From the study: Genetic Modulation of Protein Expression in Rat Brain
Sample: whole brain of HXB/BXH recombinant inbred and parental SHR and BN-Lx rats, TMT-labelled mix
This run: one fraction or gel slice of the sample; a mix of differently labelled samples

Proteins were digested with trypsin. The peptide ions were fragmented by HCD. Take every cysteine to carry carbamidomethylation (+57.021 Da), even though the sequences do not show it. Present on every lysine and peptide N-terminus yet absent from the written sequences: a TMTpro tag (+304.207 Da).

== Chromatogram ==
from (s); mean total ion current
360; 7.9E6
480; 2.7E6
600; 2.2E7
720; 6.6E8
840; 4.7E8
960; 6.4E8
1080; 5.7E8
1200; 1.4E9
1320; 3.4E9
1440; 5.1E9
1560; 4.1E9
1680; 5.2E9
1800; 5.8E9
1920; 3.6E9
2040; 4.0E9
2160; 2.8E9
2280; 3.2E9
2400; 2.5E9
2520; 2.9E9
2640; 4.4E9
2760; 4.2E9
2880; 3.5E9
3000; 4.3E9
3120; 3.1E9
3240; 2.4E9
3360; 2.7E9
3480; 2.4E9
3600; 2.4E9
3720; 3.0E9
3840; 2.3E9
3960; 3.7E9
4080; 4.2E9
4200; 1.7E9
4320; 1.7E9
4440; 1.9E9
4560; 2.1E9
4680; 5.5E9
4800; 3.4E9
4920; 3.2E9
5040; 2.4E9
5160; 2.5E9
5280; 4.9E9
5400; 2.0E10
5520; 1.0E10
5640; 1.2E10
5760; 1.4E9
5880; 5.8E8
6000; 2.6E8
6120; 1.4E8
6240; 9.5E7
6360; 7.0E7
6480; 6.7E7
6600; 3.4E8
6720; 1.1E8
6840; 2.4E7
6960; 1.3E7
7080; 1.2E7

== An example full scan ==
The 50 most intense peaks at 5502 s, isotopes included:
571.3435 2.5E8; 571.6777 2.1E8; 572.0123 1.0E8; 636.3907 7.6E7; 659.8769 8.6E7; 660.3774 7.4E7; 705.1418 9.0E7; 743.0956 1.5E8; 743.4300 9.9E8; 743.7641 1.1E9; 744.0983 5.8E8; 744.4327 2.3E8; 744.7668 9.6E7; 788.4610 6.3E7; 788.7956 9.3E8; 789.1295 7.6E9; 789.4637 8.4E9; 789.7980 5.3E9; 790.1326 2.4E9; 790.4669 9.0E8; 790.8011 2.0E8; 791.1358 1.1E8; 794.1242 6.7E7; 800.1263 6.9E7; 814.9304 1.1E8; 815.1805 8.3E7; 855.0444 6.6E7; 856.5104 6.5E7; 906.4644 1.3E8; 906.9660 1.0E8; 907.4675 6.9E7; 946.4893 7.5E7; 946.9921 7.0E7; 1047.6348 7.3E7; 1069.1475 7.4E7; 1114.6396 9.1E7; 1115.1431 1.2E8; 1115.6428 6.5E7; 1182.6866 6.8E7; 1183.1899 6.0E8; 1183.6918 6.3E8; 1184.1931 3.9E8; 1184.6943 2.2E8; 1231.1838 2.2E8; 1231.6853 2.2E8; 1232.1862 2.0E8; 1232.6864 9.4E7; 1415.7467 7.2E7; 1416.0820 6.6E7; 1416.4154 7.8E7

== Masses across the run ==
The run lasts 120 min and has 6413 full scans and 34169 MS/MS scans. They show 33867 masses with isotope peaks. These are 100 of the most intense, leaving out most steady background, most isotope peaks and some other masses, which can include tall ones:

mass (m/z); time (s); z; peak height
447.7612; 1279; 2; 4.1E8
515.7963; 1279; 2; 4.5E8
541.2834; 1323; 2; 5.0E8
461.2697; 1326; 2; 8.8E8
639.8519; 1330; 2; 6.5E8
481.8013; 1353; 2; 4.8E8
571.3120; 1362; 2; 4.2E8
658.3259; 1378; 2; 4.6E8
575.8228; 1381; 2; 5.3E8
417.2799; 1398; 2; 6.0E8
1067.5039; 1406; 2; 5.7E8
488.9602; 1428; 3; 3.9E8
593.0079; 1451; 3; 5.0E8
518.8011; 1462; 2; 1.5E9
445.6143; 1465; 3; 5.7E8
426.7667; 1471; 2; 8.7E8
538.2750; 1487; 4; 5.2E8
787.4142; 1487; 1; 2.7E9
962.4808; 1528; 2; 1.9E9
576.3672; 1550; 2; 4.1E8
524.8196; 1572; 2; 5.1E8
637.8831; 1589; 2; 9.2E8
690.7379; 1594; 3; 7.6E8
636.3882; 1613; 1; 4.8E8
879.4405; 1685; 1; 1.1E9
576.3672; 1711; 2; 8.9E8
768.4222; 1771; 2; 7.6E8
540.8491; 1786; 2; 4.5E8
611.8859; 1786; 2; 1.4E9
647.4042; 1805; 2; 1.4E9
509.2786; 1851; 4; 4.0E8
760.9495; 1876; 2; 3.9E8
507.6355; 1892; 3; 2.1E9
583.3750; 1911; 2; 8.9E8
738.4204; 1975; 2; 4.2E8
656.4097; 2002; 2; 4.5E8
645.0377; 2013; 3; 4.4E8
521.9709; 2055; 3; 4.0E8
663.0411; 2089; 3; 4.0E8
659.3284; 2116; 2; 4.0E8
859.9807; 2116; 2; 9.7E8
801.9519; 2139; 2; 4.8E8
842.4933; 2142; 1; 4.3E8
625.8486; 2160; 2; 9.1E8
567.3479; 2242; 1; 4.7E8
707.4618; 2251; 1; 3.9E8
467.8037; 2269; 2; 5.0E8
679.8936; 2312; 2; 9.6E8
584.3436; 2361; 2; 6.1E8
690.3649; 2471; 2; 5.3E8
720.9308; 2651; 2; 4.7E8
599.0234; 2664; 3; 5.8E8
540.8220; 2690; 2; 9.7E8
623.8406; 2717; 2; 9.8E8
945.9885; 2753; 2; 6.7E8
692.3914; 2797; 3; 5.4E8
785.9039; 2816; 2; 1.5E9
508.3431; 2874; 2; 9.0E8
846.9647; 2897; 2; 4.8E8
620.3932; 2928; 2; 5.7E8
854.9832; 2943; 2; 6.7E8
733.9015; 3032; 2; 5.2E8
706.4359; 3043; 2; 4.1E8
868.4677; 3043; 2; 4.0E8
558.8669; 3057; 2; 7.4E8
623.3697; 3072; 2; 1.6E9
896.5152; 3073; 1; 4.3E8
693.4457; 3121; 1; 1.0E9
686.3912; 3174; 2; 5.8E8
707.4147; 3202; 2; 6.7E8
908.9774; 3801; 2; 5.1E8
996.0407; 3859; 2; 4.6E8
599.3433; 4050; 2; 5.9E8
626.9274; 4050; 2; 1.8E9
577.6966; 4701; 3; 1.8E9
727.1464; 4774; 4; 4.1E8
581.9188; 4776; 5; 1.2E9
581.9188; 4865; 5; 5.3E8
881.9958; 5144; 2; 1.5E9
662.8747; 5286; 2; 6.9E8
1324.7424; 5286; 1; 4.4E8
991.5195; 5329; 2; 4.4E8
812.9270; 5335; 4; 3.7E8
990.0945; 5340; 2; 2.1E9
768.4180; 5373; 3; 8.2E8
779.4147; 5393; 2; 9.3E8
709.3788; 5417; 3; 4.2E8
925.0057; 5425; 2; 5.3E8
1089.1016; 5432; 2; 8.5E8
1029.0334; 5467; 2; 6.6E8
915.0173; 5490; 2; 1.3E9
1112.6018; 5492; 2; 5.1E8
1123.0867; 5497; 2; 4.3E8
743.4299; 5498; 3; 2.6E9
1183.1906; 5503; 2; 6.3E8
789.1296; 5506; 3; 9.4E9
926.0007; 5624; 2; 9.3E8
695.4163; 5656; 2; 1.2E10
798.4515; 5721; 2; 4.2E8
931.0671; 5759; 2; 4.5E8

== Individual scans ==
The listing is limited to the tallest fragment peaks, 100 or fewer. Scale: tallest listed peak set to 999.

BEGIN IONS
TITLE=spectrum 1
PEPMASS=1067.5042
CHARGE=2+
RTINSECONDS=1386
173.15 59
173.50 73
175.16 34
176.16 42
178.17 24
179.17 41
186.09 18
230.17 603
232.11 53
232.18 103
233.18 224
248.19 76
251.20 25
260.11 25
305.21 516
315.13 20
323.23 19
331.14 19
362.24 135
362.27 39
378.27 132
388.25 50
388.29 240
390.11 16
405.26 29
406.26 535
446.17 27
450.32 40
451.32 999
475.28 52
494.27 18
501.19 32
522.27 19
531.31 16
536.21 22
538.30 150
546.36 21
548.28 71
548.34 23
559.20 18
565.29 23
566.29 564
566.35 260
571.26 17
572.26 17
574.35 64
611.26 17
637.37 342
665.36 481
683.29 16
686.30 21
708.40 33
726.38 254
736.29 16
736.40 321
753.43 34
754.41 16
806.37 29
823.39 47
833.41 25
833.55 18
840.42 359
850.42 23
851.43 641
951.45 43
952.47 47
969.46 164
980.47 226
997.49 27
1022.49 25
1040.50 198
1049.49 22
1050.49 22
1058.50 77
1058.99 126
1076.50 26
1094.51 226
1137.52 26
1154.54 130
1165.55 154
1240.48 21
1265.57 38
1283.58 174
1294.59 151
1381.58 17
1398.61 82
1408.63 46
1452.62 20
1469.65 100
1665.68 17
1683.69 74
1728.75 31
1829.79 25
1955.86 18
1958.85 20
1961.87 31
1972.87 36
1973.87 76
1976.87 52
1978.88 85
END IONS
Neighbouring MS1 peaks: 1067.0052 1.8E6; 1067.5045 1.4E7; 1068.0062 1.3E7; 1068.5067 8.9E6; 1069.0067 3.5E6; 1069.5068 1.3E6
Top candidate: TCVADENAENCDK (confidence 0.99)
Fragment annotation:
int(NA) 186.09
int(CV-CO) 232.11
int(CV) 260.11
whole tag 305.21
int(ENA) 315.13
int(CVA) 331.14
a1+ 378.27
int(NCD) 390.11
b1+ 406.26
int(CVAD) 446.17
y1+ 451.32
a2+ 538.30
b2-H2O+ 548.28
y2-H2O+ 548.34
b2+ 566.29
y2+ 566.35
a3+ 637.37
b3+ 665.36
a4+ 708.40
y3+ 726.38
b4+ 736.40
y4-NH3+ 823.39
b5-H2O+ 833.41
y4+ 840.42
b5+ 851.43
y5-H2O+ 951.45
a6+ 952.47
y5+ 969.46
b6+ 980.47
y6-H2O+ 1022.49
y6+ 1040.50
p-H2O++ 1058.50
p-NH3++ 1058.99
b7-H2O+ 1076.50
b7+ 1094.51
y7-NH3+ 1137.52
y7+ 1154.54
b8+ 1165.55
y8-H2O+ 1265.57
y8+ 1283.58
b9+ 1294.59
y9-NH3+ 1381.58
y9+ 1398.61
b10+ 1408.63
y10-NH3+ 1452.62
y10+ 1469.65
b12-H2O+ 1665.68
b12+ 1683.69
y12+ 1728.75

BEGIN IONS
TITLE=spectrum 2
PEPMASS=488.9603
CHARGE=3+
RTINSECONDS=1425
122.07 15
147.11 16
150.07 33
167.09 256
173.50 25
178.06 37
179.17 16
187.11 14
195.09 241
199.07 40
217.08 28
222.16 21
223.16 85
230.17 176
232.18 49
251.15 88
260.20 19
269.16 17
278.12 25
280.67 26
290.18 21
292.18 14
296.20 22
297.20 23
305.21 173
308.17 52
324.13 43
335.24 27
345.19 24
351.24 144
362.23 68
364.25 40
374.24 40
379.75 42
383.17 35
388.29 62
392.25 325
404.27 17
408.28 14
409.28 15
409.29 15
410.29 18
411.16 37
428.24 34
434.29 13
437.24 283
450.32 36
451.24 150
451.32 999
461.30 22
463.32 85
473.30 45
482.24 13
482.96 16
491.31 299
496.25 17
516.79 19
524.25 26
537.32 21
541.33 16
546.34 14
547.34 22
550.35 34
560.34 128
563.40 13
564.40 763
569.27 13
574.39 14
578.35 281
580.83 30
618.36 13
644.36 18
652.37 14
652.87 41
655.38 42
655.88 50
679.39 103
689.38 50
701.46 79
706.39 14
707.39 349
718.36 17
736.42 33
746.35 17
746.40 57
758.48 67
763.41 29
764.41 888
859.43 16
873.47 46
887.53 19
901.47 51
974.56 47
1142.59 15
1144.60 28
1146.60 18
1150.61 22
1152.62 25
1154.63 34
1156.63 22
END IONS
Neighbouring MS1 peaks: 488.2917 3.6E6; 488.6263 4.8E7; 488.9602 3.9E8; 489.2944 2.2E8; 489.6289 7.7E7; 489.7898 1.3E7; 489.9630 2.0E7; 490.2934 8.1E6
Top candidate: SVSEGHLK (confidence 0.99)
Fragment annotation:
int(GH-CO) 167.09
int(VS) 187.11
int(GH) 195.09
int(SE-H2O) 199.07
int(SE) 217.08
int(HL-CO) 223.16
int(HL) 251.15
whole tag 305.21
int(GHL) 308.17
int(EGH) 324.13
y3++ 351.24
a1+ 364.25
y4++ 379.75
b1+ 392.25
int(SEGH) 411.16
y1-NH3+ 434.29
b6++ 451.24
y1+ 451.32
a2+ 463.32
b2-H2O+ 473.30
p-H2O+++ 482.96
b2+ 491.31
y7++ 537.32
a3+ 550.35
b3-H2O+ 560.34
y2+ 564.40
b3+ 578.35
a4+ 679.39
b4-H2O+ 689.38
y3+ 701.46
b4+ 707.39
a5+ 736.42
b5-H2O+ 746.40
y4+ 758.48
b5+ 764.41
a6+ 873.47
y5+ 887.53
b6+ 901.47
y6+ 974.56

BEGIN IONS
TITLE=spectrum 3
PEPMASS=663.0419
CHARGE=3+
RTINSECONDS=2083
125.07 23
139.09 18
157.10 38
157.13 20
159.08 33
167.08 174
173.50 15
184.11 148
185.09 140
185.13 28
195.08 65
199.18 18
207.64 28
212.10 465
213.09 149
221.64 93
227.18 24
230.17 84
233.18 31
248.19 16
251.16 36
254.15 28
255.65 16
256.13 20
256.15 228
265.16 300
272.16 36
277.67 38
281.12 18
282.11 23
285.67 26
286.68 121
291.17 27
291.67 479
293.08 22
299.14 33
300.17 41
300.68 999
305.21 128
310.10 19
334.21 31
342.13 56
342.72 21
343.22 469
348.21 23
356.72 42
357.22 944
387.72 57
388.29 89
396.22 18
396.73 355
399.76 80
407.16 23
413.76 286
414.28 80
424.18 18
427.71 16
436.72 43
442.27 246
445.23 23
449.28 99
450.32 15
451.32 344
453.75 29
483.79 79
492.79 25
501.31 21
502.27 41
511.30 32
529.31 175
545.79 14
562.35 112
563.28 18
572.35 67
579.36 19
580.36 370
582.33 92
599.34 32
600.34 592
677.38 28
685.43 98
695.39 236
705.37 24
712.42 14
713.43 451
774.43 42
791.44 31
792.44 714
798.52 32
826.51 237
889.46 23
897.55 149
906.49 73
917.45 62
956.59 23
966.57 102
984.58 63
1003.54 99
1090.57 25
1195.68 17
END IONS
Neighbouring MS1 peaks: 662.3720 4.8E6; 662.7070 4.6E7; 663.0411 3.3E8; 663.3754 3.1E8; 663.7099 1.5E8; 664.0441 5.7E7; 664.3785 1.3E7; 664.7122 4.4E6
Top candidate: HSAILASPNPDEK (confidence 0.99)
Fragment annotation:
int(SP-CO) 157.10
int(AI-CO) 157.13
int(SA) 159.08
int(SP-H2O) 167.08
int(PN-CO) 184.11
int(SP) 185.09
int(AI) 185.13
int(IL-CO) 199.18
int(PN) 212.10
int(PD) 213.09
b1++ 221.64
int(IL) 227.18
int(SAI-H2O) 254.15
int(ASP) 256.13
b2-H2O++ 256.15
b2++ 265.16
int(SAI) 272.16
int(SPN-H2O) 281.12
b3-H2O++ 291.67
int(SPN) 299.14
b3++ 300.68
whole tag 305.21
int(PDE) 342.13
b4-H2O++ 348.21
b4++ 357.22
y4-H2O++ 387.72
y4++ 396.73
b5++ 413.76
a1+ 414.28
int(PNPD) 424.18
b1+ 442.27
y5-NH3++ 445.23
b6++ 449.28
y1+ 451.32
y5++ 453.75
b7-H2O++ 483.79
b7++ 492.79
a2+ 501.31
y6++ 502.27
b2-H2O+ 511.30
b2+ 529.31
y7++ 545.79
y2-H2O+ 562.35
a3+ 572.35
y2+ 580.36
b3-H2O+ 582.33
b3+ 600.34
y3-H2O+ 677.38
a4+ 685.43
y3+ 695.39
b4+ 713.43
y4-H2O+ 774.43
y4+ 792.44
a5+ 798.52
b5+ 826.51
y5-NH3+ 889.46
b6+ 897.55
y5+ 906.49
a7+ 956.59
b7-H2O+ 966.57
b7+ 984.58
y6+ 1003.54
y7+ 1090.57
b9+ 1195.68

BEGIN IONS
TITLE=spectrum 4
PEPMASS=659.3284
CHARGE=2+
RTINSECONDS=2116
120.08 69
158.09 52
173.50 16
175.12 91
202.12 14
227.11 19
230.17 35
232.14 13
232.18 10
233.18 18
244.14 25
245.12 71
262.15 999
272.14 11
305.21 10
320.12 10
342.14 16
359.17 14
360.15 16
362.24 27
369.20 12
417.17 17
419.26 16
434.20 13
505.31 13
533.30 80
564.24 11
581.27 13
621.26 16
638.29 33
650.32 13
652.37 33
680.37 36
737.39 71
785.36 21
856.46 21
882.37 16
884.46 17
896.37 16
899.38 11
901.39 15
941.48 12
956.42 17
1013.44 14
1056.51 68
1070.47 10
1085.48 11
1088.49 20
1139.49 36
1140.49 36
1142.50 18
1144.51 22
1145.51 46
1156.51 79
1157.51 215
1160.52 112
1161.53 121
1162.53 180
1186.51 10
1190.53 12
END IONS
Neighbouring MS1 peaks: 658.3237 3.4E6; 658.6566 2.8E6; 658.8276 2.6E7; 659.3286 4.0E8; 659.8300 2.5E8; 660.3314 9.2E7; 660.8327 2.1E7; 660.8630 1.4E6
Top candidate: GGNFGFGDSR (confidence 0.99)
Fragment annotation:
F immonium 120.08
y1-NH3+ 158.09
y1+ 175.12
y2-H2O+ 244.14
y2-NH3+ 245.12
y2+ 262.15
whole tag 305.21
int(FGD) 320.12
y3-H2O+ 359.17
y3-NH3+ 360.15
b1+ 362.24
y4-NH3+ 417.17
b2+ 419.26
y4+ 434.20
a3+ 505.31
b3+ 533.30
y5-NH3+ 564.24
y5+ 581.27
y6-NH3+ 621.26
y6+ 638.29
p-H2O++ 650.32
a4+ 652.37
b4+ 680.37
b5+ 737.39
y7+ 785.36
a6+ 856.46
y8-NH3+ 882.37
b6+ 884.46
b7+ 941.48
y9+ 956.42
b8+ 1056.51

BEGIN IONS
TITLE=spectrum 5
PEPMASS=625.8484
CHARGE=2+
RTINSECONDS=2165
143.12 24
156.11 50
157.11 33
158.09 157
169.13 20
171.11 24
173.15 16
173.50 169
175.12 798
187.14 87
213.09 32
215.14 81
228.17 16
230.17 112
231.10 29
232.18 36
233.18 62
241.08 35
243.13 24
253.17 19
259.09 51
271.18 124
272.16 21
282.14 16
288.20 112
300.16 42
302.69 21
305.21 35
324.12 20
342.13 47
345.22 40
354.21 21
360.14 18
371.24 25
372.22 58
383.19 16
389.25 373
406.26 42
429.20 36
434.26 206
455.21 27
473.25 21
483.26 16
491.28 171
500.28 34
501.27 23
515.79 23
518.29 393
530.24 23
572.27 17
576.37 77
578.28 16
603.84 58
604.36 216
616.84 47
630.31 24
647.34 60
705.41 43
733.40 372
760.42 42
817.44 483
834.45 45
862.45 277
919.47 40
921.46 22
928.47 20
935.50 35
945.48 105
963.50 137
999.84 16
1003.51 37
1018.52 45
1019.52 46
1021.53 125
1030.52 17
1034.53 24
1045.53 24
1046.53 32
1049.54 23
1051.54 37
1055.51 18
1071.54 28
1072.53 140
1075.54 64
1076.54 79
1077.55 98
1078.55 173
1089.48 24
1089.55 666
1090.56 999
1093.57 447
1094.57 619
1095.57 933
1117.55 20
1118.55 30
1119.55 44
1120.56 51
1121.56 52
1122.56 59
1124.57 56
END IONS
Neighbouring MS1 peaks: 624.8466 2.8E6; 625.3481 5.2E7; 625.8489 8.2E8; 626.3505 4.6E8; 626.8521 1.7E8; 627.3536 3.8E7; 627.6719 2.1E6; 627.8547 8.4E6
Top candidate: EGLEETLR (confidence 0.99)
Fragment annotation:
y1-H2O+ 157.11
y1-NH3+ 158.09
y1+ 175.12
y2-NH3+ 271.18
int(GLE-H2O) 282.14
y2+ 288.20
int(GLE) 300.16
whole tag 305.21
int(EET-H2O) 342.13
int(EET) 360.14
y3-H2O+ 371.24
y3-NH3+ 372.22
y3+ 389.25
a1+ 406.26
int(GLEE) 429.20
b1+ 434.26
b2+ 491.28
y4-H2O+ 500.28
y4-NH3+ 501.27
y4+ 518.29
a3+ 576.37
b3+ 604.36
p-H2O++ 616.84
y5-NH3+ 630.31
y5+ 647.34
a4+ 705.41
b4+ 733.40
y6+ 760.42
y7+ 817.44
a5+ 834.45
b5+ 862.45
a6+ 935.50
b6-H2O+ 945.48
b6+ 963.50

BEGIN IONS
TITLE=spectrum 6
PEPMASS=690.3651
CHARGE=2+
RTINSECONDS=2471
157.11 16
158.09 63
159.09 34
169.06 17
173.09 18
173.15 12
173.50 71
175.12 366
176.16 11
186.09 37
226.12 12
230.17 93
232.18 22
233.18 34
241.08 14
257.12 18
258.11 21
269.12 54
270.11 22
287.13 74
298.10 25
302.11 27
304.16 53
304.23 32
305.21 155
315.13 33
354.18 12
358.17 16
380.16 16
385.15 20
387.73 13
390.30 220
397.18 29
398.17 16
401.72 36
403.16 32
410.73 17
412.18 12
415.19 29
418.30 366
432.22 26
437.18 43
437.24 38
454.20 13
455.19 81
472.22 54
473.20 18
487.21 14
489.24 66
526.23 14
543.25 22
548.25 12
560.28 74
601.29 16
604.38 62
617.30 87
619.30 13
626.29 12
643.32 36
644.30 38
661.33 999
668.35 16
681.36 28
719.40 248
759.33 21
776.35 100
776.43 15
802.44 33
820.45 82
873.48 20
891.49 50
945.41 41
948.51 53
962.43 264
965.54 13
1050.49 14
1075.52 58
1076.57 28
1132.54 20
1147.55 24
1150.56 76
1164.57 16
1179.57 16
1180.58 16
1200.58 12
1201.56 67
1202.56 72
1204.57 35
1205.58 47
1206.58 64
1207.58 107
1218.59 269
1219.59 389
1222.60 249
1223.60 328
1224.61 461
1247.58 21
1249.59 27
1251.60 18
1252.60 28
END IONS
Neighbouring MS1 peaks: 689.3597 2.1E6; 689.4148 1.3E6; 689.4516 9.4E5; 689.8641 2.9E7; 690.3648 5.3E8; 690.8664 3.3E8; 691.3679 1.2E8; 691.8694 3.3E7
Top candidate: IWDTAGQER (confidence 0.60); or LWDTAGQER (confidence 0.40)
The sequence fits with Ile and with Leu.
Fragment annotation under the best match:
y1-H2O+ 157.11
y1-NH3+ 158.09
W immonium 159.09
int(TA) 173.09
y1+ 175.12
int(GQ) 186.09
int(AGQ) 257.12
int(QE) 258.11
y2-NH3+ 287.13
int(WD) 302.11
y2+ 304.16
whole tag 305.21
int(GQE) 315.13
int(TAGQ) 358.17
int(WDT-H2O) 385.15
a1+ 390.30
int(WDT) 403.16
y3-NH3+ 415.19
b1+ 418.30
y3+ 432.22
y4-NH3+ 472.22
y4+ 489.24
y5-NH3+ 543.25
y5+ 560.28
b2+ 604.38
y6-H2O+ 643.32
y6-NH3+ 644.30
y6+ 661.33
p-H2O++ 681.36
b3+ 719.40
y7-NH3+ 759.33
y7+ 776.35
b4-H2O+ 802.44
b4+ 820.45
b5-H2O+ 873.48
b5+ 891.49
y8-NH3+ 945.41
b6+ 948.51
y8+ 962.43
b7+ 1076.57

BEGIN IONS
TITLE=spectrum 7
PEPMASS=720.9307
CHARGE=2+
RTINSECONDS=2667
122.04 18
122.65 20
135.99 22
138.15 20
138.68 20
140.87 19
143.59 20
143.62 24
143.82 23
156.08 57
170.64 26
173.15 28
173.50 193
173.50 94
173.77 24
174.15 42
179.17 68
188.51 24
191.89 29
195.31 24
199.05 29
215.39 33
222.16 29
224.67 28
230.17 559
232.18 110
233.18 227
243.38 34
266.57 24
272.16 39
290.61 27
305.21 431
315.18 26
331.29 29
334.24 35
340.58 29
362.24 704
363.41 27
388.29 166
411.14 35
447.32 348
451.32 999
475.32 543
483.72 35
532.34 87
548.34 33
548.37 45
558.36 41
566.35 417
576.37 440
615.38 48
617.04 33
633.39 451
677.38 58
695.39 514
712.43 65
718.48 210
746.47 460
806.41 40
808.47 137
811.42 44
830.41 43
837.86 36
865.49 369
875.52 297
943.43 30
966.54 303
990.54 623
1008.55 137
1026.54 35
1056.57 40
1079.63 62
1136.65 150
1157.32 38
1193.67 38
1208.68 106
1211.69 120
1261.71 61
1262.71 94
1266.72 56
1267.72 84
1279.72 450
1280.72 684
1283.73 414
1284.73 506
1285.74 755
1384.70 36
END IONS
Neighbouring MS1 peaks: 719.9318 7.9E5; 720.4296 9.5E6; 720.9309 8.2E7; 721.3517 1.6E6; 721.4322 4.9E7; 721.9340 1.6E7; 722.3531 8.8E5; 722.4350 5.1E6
Top candidate: GITGIEDK (confidence 0.99)
Fragment annotation:
int(ITG) 272.16
whole tag 305.21
a1+ 334.24
b1+ 362.24
a2+ 447.32
y1+ 451.32
b2+ 475.32
y2-H2O+ 548.34
a3+ 548.37
b3-H2O+ 558.36
y2+ 566.35
b3+ 576.37
b4-H2O+ 615.38
b4+ 633.39
y3-H2O+ 677.38
y3+ 695.39
a5+ 718.48
b5+ 746.47
y4+ 808.47
y5+ 865.49
b6+ 875.52
y6+ 966.54
b7+ 990.54
y7+ 1079.63

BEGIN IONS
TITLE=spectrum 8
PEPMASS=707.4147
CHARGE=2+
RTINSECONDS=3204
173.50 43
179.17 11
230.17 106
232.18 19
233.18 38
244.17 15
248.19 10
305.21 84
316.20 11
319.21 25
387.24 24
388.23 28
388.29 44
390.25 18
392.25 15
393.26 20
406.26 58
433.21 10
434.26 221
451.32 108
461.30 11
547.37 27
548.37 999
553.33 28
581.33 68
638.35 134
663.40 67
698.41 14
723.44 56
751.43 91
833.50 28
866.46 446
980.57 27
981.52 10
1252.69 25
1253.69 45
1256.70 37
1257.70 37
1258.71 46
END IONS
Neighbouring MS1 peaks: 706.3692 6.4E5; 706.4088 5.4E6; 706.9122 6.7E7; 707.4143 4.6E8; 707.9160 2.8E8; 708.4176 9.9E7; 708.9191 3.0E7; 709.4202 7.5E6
Top candidate: EFGIDPK (confidence 0.99)
Fragment annotation:
whole tag 305.21
a1+ 406.26
int(FGID) 433.21
b1+ 434.26
y1+ 451.32
y2+ 548.37
a2+ 553.33
b2+ 581.33
b3+ 638.35
y3+ 663.40
p-H2O++ 698.41
a4+ 723.44
b4+ 751.43
y5+ 833.50
b5+ 866.46
y6+ 980.57

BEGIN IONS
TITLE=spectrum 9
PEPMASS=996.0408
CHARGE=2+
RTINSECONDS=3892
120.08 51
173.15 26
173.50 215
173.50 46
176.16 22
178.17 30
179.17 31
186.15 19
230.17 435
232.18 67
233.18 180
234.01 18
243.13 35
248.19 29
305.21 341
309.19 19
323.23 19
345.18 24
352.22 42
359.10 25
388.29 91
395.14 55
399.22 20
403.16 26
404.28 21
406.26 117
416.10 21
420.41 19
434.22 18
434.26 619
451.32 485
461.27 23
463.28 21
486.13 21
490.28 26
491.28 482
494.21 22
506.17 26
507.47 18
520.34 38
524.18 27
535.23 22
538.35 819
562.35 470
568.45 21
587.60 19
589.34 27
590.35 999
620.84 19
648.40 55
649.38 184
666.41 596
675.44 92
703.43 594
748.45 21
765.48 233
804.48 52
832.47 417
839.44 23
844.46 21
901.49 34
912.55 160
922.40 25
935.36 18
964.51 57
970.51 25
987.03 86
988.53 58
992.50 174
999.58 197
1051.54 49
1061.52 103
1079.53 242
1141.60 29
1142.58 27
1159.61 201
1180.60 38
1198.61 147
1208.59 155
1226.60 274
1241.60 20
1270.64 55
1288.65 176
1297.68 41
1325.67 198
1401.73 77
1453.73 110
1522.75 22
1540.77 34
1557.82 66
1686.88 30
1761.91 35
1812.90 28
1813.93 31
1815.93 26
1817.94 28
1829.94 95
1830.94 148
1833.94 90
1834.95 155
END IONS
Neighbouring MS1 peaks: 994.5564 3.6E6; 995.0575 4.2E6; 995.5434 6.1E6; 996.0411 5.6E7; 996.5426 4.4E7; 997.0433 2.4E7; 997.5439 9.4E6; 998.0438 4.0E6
Top candidate: EGVIECSFVQSK (confidence 0.99)
Fragment annotation:
F immonium 120.08
int(IE) 243.13
whole tag 305.21
int(CSF) 395.14
int(GVIE) 399.22
int(IEC) 403.16
a1+ 406.26
b1+ 434.26
y1+ 451.32
a2+ 463.28
b2+ 491.28
int(CSFV) 494.21
y2-H2O+ 520.34
int(ECSF) 524.18
y2+ 538.35
a3+ 562.35
b3+ 590.35
y3-H2O+ 648.40
y3-NH3+ 649.38
y3+ 666.41
a4+ 675.44
b4+ 703.43
y4-NH3+ 748.45
y4+ 765.48
a5+ 804.48
b5+ 832.47
y5+ 912.55
a6+ 964.51
p-H2O++ 987.03
b6+ 992.50
y6+ 999.58
a7+ 1051.54
b7-H2O+ 1061.52
b7+ 1079.53
y7-H2O+ 1141.60
y7-NH3+ 1142.58
y7+ 1159.61
a8+ 1198.61
b8-H2O+ 1208.59
b8+ 1226.60
y8-H2O+ 1270.64
y8+ 1288.65
a9+ 1297.68
b9+ 1325.67
y9+ 1401.73
b10+ 1453.73
b11-H2O+ 1522.75
b11+ 1540.77
y11+ 1557.82

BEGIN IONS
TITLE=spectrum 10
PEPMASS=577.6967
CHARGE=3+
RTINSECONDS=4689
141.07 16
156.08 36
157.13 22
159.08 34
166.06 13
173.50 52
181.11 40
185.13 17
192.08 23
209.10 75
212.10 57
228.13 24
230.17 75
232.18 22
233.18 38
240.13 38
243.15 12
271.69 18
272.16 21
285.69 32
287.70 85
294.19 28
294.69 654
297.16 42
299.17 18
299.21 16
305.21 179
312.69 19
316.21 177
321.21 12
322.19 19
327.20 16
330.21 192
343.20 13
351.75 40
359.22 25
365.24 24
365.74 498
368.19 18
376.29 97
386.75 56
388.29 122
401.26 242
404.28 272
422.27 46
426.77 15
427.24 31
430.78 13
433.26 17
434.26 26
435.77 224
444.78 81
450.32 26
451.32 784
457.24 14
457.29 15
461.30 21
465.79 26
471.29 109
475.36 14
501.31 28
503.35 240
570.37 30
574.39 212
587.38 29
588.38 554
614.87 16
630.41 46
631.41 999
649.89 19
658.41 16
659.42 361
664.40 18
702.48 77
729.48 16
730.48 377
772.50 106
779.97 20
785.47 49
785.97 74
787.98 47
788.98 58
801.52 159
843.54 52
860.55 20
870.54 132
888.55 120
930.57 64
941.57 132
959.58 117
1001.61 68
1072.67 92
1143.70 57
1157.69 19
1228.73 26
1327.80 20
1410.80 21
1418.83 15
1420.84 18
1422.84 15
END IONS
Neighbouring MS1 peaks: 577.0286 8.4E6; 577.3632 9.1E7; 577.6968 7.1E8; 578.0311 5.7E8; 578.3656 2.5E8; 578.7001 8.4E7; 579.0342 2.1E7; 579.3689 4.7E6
Top candidate: VVAGVASALAHK (confidence 0.99)
Fragment annotation:
int(AS-H2O) 141.07
int(AL-CO) 157.13
int(AS) 159.08
int(AH-CO) 181.11
int(AL) 185.13
int(AH) 209.10
int(VAG) 228.13
int(SAL) 272.16
y2++ 294.69
int(AGVA) 299.17
whole tag 305.21
int(LAH) 322.19
int(VAGV) 327.20
y3++ 330.21
int(ASAL) 343.20
a1+ 376.29
y4++ 386.75
b1+ 404.28
y5++ 422.27
y1+ 451.32
y6++ 465.79
a2+ 475.36
y7++ 501.31
b2+ 503.35
y2-H2O+ 570.37
b3+ 574.39
y2+ 588.38
y10++ 614.87
b4+ 631.41
y3+ 659.42
y11++ 664.40
a5+ 702.48
b5+ 730.48
y4+ 772.50
b6+ 801.52
y5+ 843.54
a7+ 860.55
b7-H2O+ 870.54
b7+ 888.55
y6+ 930.57
b8-H2O+ 941.57
b8+ 959.58
y7+ 1001.61
b9+ 1072.67
b10+ 1143.70
y9+ 1157.69
y10+ 1228.73
y11+ 1327.80

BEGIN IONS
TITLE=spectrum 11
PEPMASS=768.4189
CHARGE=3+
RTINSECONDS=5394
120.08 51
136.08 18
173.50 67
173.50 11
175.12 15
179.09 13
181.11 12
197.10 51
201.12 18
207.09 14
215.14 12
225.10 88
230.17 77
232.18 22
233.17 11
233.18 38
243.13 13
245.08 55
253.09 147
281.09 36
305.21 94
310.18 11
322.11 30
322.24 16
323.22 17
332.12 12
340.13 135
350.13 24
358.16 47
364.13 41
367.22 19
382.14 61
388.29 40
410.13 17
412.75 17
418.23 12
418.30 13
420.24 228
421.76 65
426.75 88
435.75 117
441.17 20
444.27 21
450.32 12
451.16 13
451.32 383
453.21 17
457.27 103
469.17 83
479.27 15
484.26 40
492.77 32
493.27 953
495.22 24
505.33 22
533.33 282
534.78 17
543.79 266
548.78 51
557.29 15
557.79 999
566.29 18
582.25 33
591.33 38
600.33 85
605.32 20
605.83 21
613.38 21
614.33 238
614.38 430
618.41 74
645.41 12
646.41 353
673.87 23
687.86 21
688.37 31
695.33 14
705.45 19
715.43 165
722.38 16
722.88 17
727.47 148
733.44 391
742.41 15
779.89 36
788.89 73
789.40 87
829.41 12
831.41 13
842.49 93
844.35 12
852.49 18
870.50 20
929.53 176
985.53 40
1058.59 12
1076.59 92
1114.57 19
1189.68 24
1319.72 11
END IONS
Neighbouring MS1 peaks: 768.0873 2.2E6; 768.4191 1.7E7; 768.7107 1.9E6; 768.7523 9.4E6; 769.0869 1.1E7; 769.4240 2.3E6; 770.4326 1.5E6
Top candidate: DLISHDELFSDIYK (confidence 0.99)
Fragment annotation:
F immonium 120.08
Y immonium 136.08
int(SH-CO) 197.10
int(IS) 201.12
int(SH-H2O) 207.09
int(EL-CO) 215.14
int(SH) 225.10
int(EL) 243.13
int(DE) 245.08
int(HD) 253.09
whole tag 305.21
int(SHD-H2O) 322.11
int(FSD-H2O) 332.12
int(SHD) 340.13
int(FSD) 350.13
int(DEL) 358.16
int(HDE-H2O) 364.13
int(HDE) 382.14
b1+ 420.24
b5-H2O++ 426.75
b5++ 435.75
y1+ 451.32
int(ISHD) 453.21
int(SHDE) 469.17
b6-H2O++ 484.26
b6++ 493.27
int(HDEL) 495.22
a2+ 505.33
b2+ 533.33
b7-H2O++ 548.78
b7++ 557.79
b8-H2O++ 605.32
b8-H2O++ iso1 605.83
b8++ 614.33
y2+ 614.38
a3+ 618.41
b3+ 646.41
b9++ 687.86
b9++ iso1 688.37
a4+ 705.45
b4-H2O+ 715.43
b10-H2O++ 722.38
b10-H2O++ iso1 722.88
y3+ 727.47
b4+ 733.44
b11-H2O++ 779.89
b11++ 788.89
b11++ iso1 789.40
y4+ 842.49
b5-H2O+ 852.49
b5+ 870.50
y5+ 929.53
b6+ 985.53
y6-H2O+ 1058.59
y6+ 1076.59
b7+ 1114.57
y7+ 1189.68

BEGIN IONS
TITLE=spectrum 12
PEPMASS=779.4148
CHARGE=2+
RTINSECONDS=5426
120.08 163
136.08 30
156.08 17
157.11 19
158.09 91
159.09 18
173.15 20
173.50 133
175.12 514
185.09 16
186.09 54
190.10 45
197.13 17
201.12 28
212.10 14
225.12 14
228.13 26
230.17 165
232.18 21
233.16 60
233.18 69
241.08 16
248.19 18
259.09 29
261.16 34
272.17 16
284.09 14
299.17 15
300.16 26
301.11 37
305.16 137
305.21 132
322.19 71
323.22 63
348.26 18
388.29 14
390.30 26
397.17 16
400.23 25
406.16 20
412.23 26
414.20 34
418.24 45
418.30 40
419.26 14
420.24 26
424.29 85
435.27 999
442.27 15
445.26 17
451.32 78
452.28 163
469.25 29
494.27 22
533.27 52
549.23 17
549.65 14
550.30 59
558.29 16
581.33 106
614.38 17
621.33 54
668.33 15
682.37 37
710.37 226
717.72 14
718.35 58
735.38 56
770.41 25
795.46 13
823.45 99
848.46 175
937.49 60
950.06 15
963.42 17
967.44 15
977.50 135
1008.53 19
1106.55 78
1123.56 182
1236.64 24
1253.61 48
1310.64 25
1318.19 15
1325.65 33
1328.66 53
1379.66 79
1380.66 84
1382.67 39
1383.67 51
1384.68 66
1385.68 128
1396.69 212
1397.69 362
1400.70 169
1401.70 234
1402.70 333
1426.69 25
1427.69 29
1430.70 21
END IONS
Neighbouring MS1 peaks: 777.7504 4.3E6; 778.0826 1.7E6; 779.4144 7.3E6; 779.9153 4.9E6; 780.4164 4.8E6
Top candidate: FEELNADLFR (confidence 0.99)
Fragment annotation:
F immonium 120.08
y1-H2O+ 157.11
y1-NH3+ 158.09
y1+ 175.12
int(NA) 186.09
int(LN) 228.13
int(LF-CO) 233.16
int(EE-H2O) 241.08
int(EE) 259.09
int(LF) 261.16
int(LNA) 299.17
int(ADL) 300.16
int(NAD) 301.11
y2-NH3+ 305.16
whole tag 305.21
y2+ 322.19
int(LNAD) 414.20
y3-NH3+ 418.24
a1+ 424.29
y3+ 435.27
b1+ 452.28
y4-NH3+ 533.27
y4+ 550.30
b2+ 581.33
y5+ 621.33
a3+ 682.37
b3+ 710.37
y6-NH3+ 718.35
y6+ 735.38
p-H2O++ 770.41
a4+ 795.46
b4+ 823.45
y7+ 848.46
b5+ 937.49
y8+ 977.50
b6+ 1008.53
y9+ 1106.55
b7+ 1123.56
b8+ 1236.64

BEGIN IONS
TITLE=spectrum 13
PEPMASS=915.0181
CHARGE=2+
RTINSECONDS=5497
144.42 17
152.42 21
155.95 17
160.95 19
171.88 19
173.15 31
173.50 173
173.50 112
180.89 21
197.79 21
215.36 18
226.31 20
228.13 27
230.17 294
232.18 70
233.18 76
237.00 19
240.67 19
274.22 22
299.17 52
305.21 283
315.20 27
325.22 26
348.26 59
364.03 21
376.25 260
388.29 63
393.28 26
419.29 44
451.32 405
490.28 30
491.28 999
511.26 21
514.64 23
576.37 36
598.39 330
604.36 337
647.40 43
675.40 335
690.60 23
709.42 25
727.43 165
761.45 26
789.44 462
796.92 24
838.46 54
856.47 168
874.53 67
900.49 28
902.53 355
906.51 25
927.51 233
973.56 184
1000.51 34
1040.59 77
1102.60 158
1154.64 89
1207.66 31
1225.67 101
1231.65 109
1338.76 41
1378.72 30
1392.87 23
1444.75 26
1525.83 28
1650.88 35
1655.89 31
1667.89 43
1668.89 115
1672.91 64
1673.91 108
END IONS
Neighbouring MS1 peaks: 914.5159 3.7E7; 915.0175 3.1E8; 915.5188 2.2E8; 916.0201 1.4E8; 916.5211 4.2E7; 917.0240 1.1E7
Top candidate: ADIANLAEEFK (confidence 0.99)
Fragment annotation:
int(NL) 228.13
int(IAN) 299.17
whole tag 305.21
a1+ 348.26
b1+ 376.25
y1+ 451.32
b2+ 491.28
a3+ 576.37
y2+ 598.39
b3+ 604.36
a4+ 647.40
b4+ 675.40
y3-H2O+ 709.42
y3+ 727.43
a5+ 761.45
b5+ 789.44
y4-H2O+ 838.46
y4+ 856.47
a6+ 874.53
b6+ 902.53
p-NH3++ 906.51
y5+ 927.51
b7+ 973.56
y6+ 1040.59
b8+ 1102.60
y7+ 1154.64
y8-H2O+ 1207.66
y8+ 1225.67
b9+ 1231.65
y9+ 1338.76
b10+ 1378.72

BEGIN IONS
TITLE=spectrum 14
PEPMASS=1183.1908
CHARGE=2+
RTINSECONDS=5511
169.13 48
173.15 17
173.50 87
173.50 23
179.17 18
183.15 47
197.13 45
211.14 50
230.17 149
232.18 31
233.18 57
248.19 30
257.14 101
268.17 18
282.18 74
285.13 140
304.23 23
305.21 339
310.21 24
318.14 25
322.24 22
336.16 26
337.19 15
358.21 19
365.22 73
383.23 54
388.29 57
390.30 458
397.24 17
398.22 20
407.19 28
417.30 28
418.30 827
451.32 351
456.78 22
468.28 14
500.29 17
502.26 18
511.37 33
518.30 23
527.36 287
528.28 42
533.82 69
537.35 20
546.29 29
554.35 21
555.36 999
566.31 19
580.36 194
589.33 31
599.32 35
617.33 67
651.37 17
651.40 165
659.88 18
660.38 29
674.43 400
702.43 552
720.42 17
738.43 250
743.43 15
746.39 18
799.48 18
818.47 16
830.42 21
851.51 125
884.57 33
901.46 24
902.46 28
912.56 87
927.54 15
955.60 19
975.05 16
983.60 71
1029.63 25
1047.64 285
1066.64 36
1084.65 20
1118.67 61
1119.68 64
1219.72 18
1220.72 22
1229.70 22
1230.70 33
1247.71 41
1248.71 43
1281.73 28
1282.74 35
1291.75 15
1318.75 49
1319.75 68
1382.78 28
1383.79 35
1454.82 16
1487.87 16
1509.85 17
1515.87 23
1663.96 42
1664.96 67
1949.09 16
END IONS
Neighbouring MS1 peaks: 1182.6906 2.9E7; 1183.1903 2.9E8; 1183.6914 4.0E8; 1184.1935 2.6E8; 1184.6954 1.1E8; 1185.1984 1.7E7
Top candidate: IHFPLATYAPVISAEK (confidence 0.99)
Fragment annotation:
int(PV-CO) 169.13
int(PL-CO) 183.15
int(PV) 197.13
int(PL) 211.14
int(HF-CO) 257.14
int(APV) 268.17
int(PLA) 282.18
int(HF) 285.13
whole tag 305.21
int(PVI) 310.21
int(ATY-H2O) 318.14
int(ATY) 336.16
int(FPL) 358.21
int(PLAT) 383.23
a1+ 390.30
int(PVIS) 397.24
int(ATYA) 407.19
b1+ 418.30
y1+ 451.32
int(PVISA) 468.28
a2+ 527.36
b2-H2O+ 537.35
int(PLATY) 546.29
b2+ 555.36
y2+ 580.36
int(PLATYA) 617.33
y3+ 651.40
b9++ 659.88
b9++ iso1 660.38
a3+ 674.43
b3+ 702.43
y4-H2O+ 720.42
y4+ 738.43
b4+ 799.48
y5+ 851.51
a5+ 884.57
b5+ 912.56
a6+ 955.60
b6+ 983.60
y7-H2O+ 1029.63
y7+ 1047.64
b7-H2O+ 1066.64
b7+ 1084.65
y8+ 1118.67
y8+ iso1 1119.68
a8+ 1219.72
a8+ iso1 1220.72
b8-H2O+ 1229.70
b8-H2O+ iso1 1230.70
b8+ 1247.71
b8+ iso1 1248.71
y9+ 1281.73
y9+ iso1 1282.74
b9+ 1318.75
b9+ iso1 1319.75
y10+ 1382.78
y10+ iso1 1383.79
y13+ 1663.96
y13+ iso1 1664.96

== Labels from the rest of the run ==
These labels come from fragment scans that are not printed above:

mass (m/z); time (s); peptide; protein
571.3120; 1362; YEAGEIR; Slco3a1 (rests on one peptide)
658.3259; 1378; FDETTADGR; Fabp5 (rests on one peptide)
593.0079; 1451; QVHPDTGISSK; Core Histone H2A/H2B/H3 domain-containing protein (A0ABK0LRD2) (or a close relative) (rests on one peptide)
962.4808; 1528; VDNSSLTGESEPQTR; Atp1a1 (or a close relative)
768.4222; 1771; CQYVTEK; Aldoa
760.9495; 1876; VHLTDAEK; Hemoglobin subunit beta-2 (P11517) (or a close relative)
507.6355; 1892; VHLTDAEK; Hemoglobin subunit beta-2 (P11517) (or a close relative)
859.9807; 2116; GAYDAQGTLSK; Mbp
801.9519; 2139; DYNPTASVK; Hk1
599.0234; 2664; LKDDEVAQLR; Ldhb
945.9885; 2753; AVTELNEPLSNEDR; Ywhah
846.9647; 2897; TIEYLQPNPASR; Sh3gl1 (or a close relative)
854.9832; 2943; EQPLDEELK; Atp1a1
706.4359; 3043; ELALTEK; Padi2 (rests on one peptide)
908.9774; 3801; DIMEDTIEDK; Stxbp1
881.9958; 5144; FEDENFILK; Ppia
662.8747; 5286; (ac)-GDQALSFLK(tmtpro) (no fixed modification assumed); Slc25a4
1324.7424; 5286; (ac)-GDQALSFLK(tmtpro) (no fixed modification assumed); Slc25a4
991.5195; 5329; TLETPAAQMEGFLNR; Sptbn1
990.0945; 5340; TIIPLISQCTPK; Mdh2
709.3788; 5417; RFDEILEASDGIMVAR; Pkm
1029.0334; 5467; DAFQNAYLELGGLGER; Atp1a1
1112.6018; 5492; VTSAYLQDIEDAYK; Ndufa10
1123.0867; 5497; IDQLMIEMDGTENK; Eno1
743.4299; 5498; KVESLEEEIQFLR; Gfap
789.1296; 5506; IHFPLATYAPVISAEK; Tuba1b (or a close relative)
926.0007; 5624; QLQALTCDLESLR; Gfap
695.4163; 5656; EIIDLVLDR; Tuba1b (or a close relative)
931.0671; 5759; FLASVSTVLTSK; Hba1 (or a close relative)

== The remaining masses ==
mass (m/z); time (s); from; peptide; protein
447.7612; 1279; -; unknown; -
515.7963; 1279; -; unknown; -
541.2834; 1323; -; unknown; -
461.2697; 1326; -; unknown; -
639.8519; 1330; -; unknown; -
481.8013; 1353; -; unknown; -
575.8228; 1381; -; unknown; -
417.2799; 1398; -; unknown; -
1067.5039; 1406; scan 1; TCVADENAENCDK; Alb
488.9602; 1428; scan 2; SVSEGHLK; Gfap
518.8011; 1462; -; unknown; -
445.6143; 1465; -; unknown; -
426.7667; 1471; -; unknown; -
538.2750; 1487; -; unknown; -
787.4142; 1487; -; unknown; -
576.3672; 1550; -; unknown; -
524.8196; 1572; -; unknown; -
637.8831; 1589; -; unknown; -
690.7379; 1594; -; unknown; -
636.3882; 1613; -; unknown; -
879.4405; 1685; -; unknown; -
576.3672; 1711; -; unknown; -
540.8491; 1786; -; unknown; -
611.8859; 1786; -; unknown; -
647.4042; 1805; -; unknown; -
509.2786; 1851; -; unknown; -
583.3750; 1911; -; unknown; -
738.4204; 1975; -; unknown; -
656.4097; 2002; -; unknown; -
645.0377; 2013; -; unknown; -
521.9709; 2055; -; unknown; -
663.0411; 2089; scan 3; HSAILASPNPDEK; Stx1a
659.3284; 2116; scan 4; GGNFGFGDSR; Hnrnpa2b1
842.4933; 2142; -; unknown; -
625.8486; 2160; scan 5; EGLEETLR; Nefl
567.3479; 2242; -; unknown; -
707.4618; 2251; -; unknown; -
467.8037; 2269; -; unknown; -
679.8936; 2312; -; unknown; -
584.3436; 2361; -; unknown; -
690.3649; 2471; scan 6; IWDTAGQER (I or L uncertain); Rab1A (or a close relative)
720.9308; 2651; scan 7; GITGIEDK; Tkt
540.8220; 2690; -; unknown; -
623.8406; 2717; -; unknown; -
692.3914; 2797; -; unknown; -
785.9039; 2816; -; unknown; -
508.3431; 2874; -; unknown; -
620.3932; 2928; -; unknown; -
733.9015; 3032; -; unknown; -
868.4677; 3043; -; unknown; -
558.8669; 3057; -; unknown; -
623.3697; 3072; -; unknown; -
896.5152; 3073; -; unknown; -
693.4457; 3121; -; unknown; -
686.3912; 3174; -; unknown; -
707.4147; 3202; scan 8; EFGIDPK; Gpi
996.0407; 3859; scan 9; EGVIECSFVQSK; Mdh2
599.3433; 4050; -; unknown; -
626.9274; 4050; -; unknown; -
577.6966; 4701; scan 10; VVAGVASALAHK; Hemoglobin subunit beta-2 (P11517) (or a close relative)
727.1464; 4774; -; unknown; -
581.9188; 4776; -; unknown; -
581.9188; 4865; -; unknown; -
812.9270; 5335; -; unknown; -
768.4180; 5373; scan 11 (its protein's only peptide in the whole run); DLISHDELFSDIYK; Tpt1 (rests on one peptide)
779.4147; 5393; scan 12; FEELNADLFR; Hspa8 (or a close relative)
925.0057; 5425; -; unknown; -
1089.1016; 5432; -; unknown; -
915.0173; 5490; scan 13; ADIANLAEEFK; Aco2
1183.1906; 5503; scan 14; IHFPLATYAPVISAEK; Tuba1b (or a close relative)
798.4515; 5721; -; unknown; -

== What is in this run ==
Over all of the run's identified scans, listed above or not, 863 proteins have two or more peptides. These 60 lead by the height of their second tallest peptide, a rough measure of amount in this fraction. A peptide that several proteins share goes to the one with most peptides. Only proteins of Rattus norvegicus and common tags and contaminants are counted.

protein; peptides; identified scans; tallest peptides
Tubulin alpha-1B chain (Tuba1b, Q6P9V9) (or a close relative); 12; 109; 1.2E10 9.4E9 2.7E8
Hemoglobin subunit beta-2 (P11517) (or a close relative); 3; 45; 2.1E9 1.8E9 3.0E6
Glial fibrillary acidic protein (Gfap, P47819); 6; 18; 2.6E9 9.3E8 3.9E8
Sodium/potassium-transporting ATPase subunit alpha-1 (Atp1a1, P06685); 13; 57; 1.9E9 6.7E8 6.6E8
Malate dehydrogenase, mitochondrial (Mdh2, P04636); 5; 19; 2.1E9 4.6E8 3.3E7
Spectrin beta chain (Sptbn1, A6JQC5); 20; 47; 4.4E8 3.6E8 1.9E8
Non-selective voltage-gated ion channel VDAC1 (Vdac1, Q9Z2L0); 4; 14; 3.7E8 3.6E8 2.0E7
Glucose-6-phosphate isomerase (Gpi, Q6P6V0); 3; 11; 6.7E8 3.2E8 9.0E6
Myristoylated alanine-rich C-kinase substrate (Marcks, P30009); 2; 6; 3.4E8 3.2E8
Hexokinase-1 (Hk1, P05708); 5; 28; 4.8E8 2.9E8 4.3E7
Fructose-bisphosphate aldolase A (Aldoa, P05065); 5; 19; 7.6E8 2.8E8 1.5E7
Heat shock protein HSP 90-beta (Hsp90ab1, P34058); 4; 19; 3.5E8 2.8E8 2.0E7
Clathrin heavy chain 1 (Cltc, P11442); 4; 18; 3.4E8 2.7E8 2.8E6
Alpha-enolase (Eno1, P04764); 5; 24; 4.3E8 2.4E8 4.2E7
Rab GDP dissociation inhibitor alpha (Gdi1, P50398); 2; 8; 3.2E8 2.4E8
Parkinson disease protein 7 homolog (Park7, O88767); 2; 8; 2.5E8 2.4E8
Spectrin alpha chain, non-erythrocytic 1 (Sptan1, P16086); 23; 54; 2.3E8 2.2E8 2.1E8
14-3-3 protein eta (Ywhah, P68511); 4; 15; 6.7E8 2.2E8 6.9E7
Synapsin-1 (Syn1, P09951); 5; 43; 3.8E8 2.1E8 2.3E7
Receptor-type tyrosine-protein phosphatase zeta (Ptprz1, Q62656); 6; 9; 3.1E8 2.0E8 1.7E7
L-lactate dehydrogenase B chain (Ldhb, P42123); 6; 17; 5.8E8 1.7E8 4.4E7
V-type proton ATPase subunit E 1 (Atp6v1e1, Q6PCU2); 2; 5; 3.7E8 1.6E8
14-3-3 protein beta/alpha (Ywhab, P35213) (or a close relative); 2; 12; 2.4E8 1.5E8
Small ribosomal subunit protein uS2 (Rpsa, P38983); 3; 4; 1.5E8 1.5E8 2.7E6
Cytoplasmic dynein 1 heavy chain 1 (Dync1h1, P38650); 15; 29; 1.6E8 1.3E8 9.7E7
Contactin-1 (Cntn1, Q63198); 7; 24; 2.2E8 1.2E8 5.8E7
Mitochondrial import receptor subunit TOM70 (Tomm70, Q75Q39); 4; 13; 2.9E8 1.2E8 1.1E8
60 kDa heat shock protein, mitochondrial (Hspd1, P63039); 5; 10; 1.6E8 1.2E8 2.9E7
Calcium/calmodulin-dependent protein kinase type II subunit alpha (Camk2a, P11275); 2; 10; 3.5E8 1.2E8
Tubulin beta-5 chain (Tubb5, P69897) (or a close relative); 7; 17; 1.1E8 1.1E8 5.1E7
Dynamin-1 (Dnm1, P21575); 5; 17; 5.2E8 1.1E8 3.4E7
Sarcoplasmic/endoplasmic reticulum calcium ATPase 2 (Atp2a2, P11507); 3; 15; 1.2E8 1.1E8 7.6E7
Ras-related protein Rab-1A (Rab1A, Q6NYB7); 5; 14; 5.3E8 1.1E8 8.2E7
Dynactin subunit 1 (Dctn1, P28023); 7; 12; 1.5E8 1.1E8 7.7E6
Malate dehydrogenase, cytoplasmic (Mdh1, O88989); 5; 8; 1.1E8 1.1E8 1.6E7
Albumin (Alb, P02770); 7; 19; 5.7E8 1.0E8 4.1E7
Dynactin subunit 2 (Dctn2, Q6AYH5); 2; 8; 2.7E8 1.0E8
Serine/threonine-protein phosphatase PP1-beta catalytic subunit (Ppp1cb, P62142); 3; 11; 1.0E8 9.7E7 1.2E7
Dihydrolipoamide acetyltransferase component of pyruvate dehydrogenase complex (Pdhx, A0ABK0LDD1); 2; 8; 1.3E8 8.8E7
Band 4.1-like protein 1 (Epb41l1, Q9WTP0); 6; 18; 1.6E8 8.5E7 4.6E7
Catenin alpha-2 (Ctnna2, A0ABK0LFY4); 7; 19; 1.2E8 8.4E7 8.1E7
Heterogeneous nuclear ribonucleoprotein A1 (Hnrnpa1, P04256); 3; 8; 1.1E8 8.0E7 3.2E7
Apolipoprotein E (Apoe, P02650); 3; 7; 1.3E8 7.9E7 3.7E6
Erythrocyte membrane protein band 4.1-like 3 (Epb41l3, A0A8I6AUN0); 8; 23; 2.0E8 7.7E7 5.1E7
Neural cell adhesion molecule 2 (Ncam2, Q6RKB3); 7; 13; 1.2E8 7.5E7 3.8E7
Endophilin-B2 (Sh3glb2, Q5PPJ9); 5; 11; 8.9E7 7.5E7 7.4E6
Eukaryotic translation initiation factor 5A-1 (Eif5a, Q3T1J1); 2; 5; 8.0E7 7.5E7
Aconitate hydratase, mitochondrial (Aco2, Q9ER34); 8; 21; 1.3E9 7.3E7 8.7E6
Myelin basic protein (Mbp, P02688); 5; 14; 9.7E8 7.3E7 1.3E7
Ankyrin 2 (Ank2, A0A0G2KAS9); 11; 24; 7.6E7 7.2E7 2.2E7
Microtubule-associated protein 1B (Map1b, P15205); 11; 27; 1.2E8 7.0E7 6.4E7
Dihydropyrimidinase-related protein 1 (Crmp1, Q62950); 3; 18; 7.9E7 7.0E7 1.9E7
Dmx-like 2 (Dmxl2, F1M3W5); 6; 16; 6.8E7 6.8E7 2.7E7
Visinin-like protein 1 (Vsnl1, P62762); 3; 12; 2.2E8 6.8E7 8.0E6
Stress-induced-phosphoprotein 1 (Stip1, O35814); 3; 6; 7.9E7 6.8E7 5.7E6
Transitional endoplasmic reticulum ATPase (Vcp, P46462); 5; 15; 1.1E8 6.7E7 2.5E7
Amino acid transporter heavy chain SLC3A2 (Slc3a2, Q794F9); 2; 7; 7.6E7 6.7E7
Glyoxalase domain-containing protein 4 (Glod4, Q5I0D1); 2; 7; 1.0E8 6.7E7
Brevican core protein (Bcan, P55068); 7; 12; 1.0E8 6.5E7 7.0E6
T-complex protein 1 subunit beta (Cct2, Q5XIM9); 2; 12; 9.1E7 6.5E7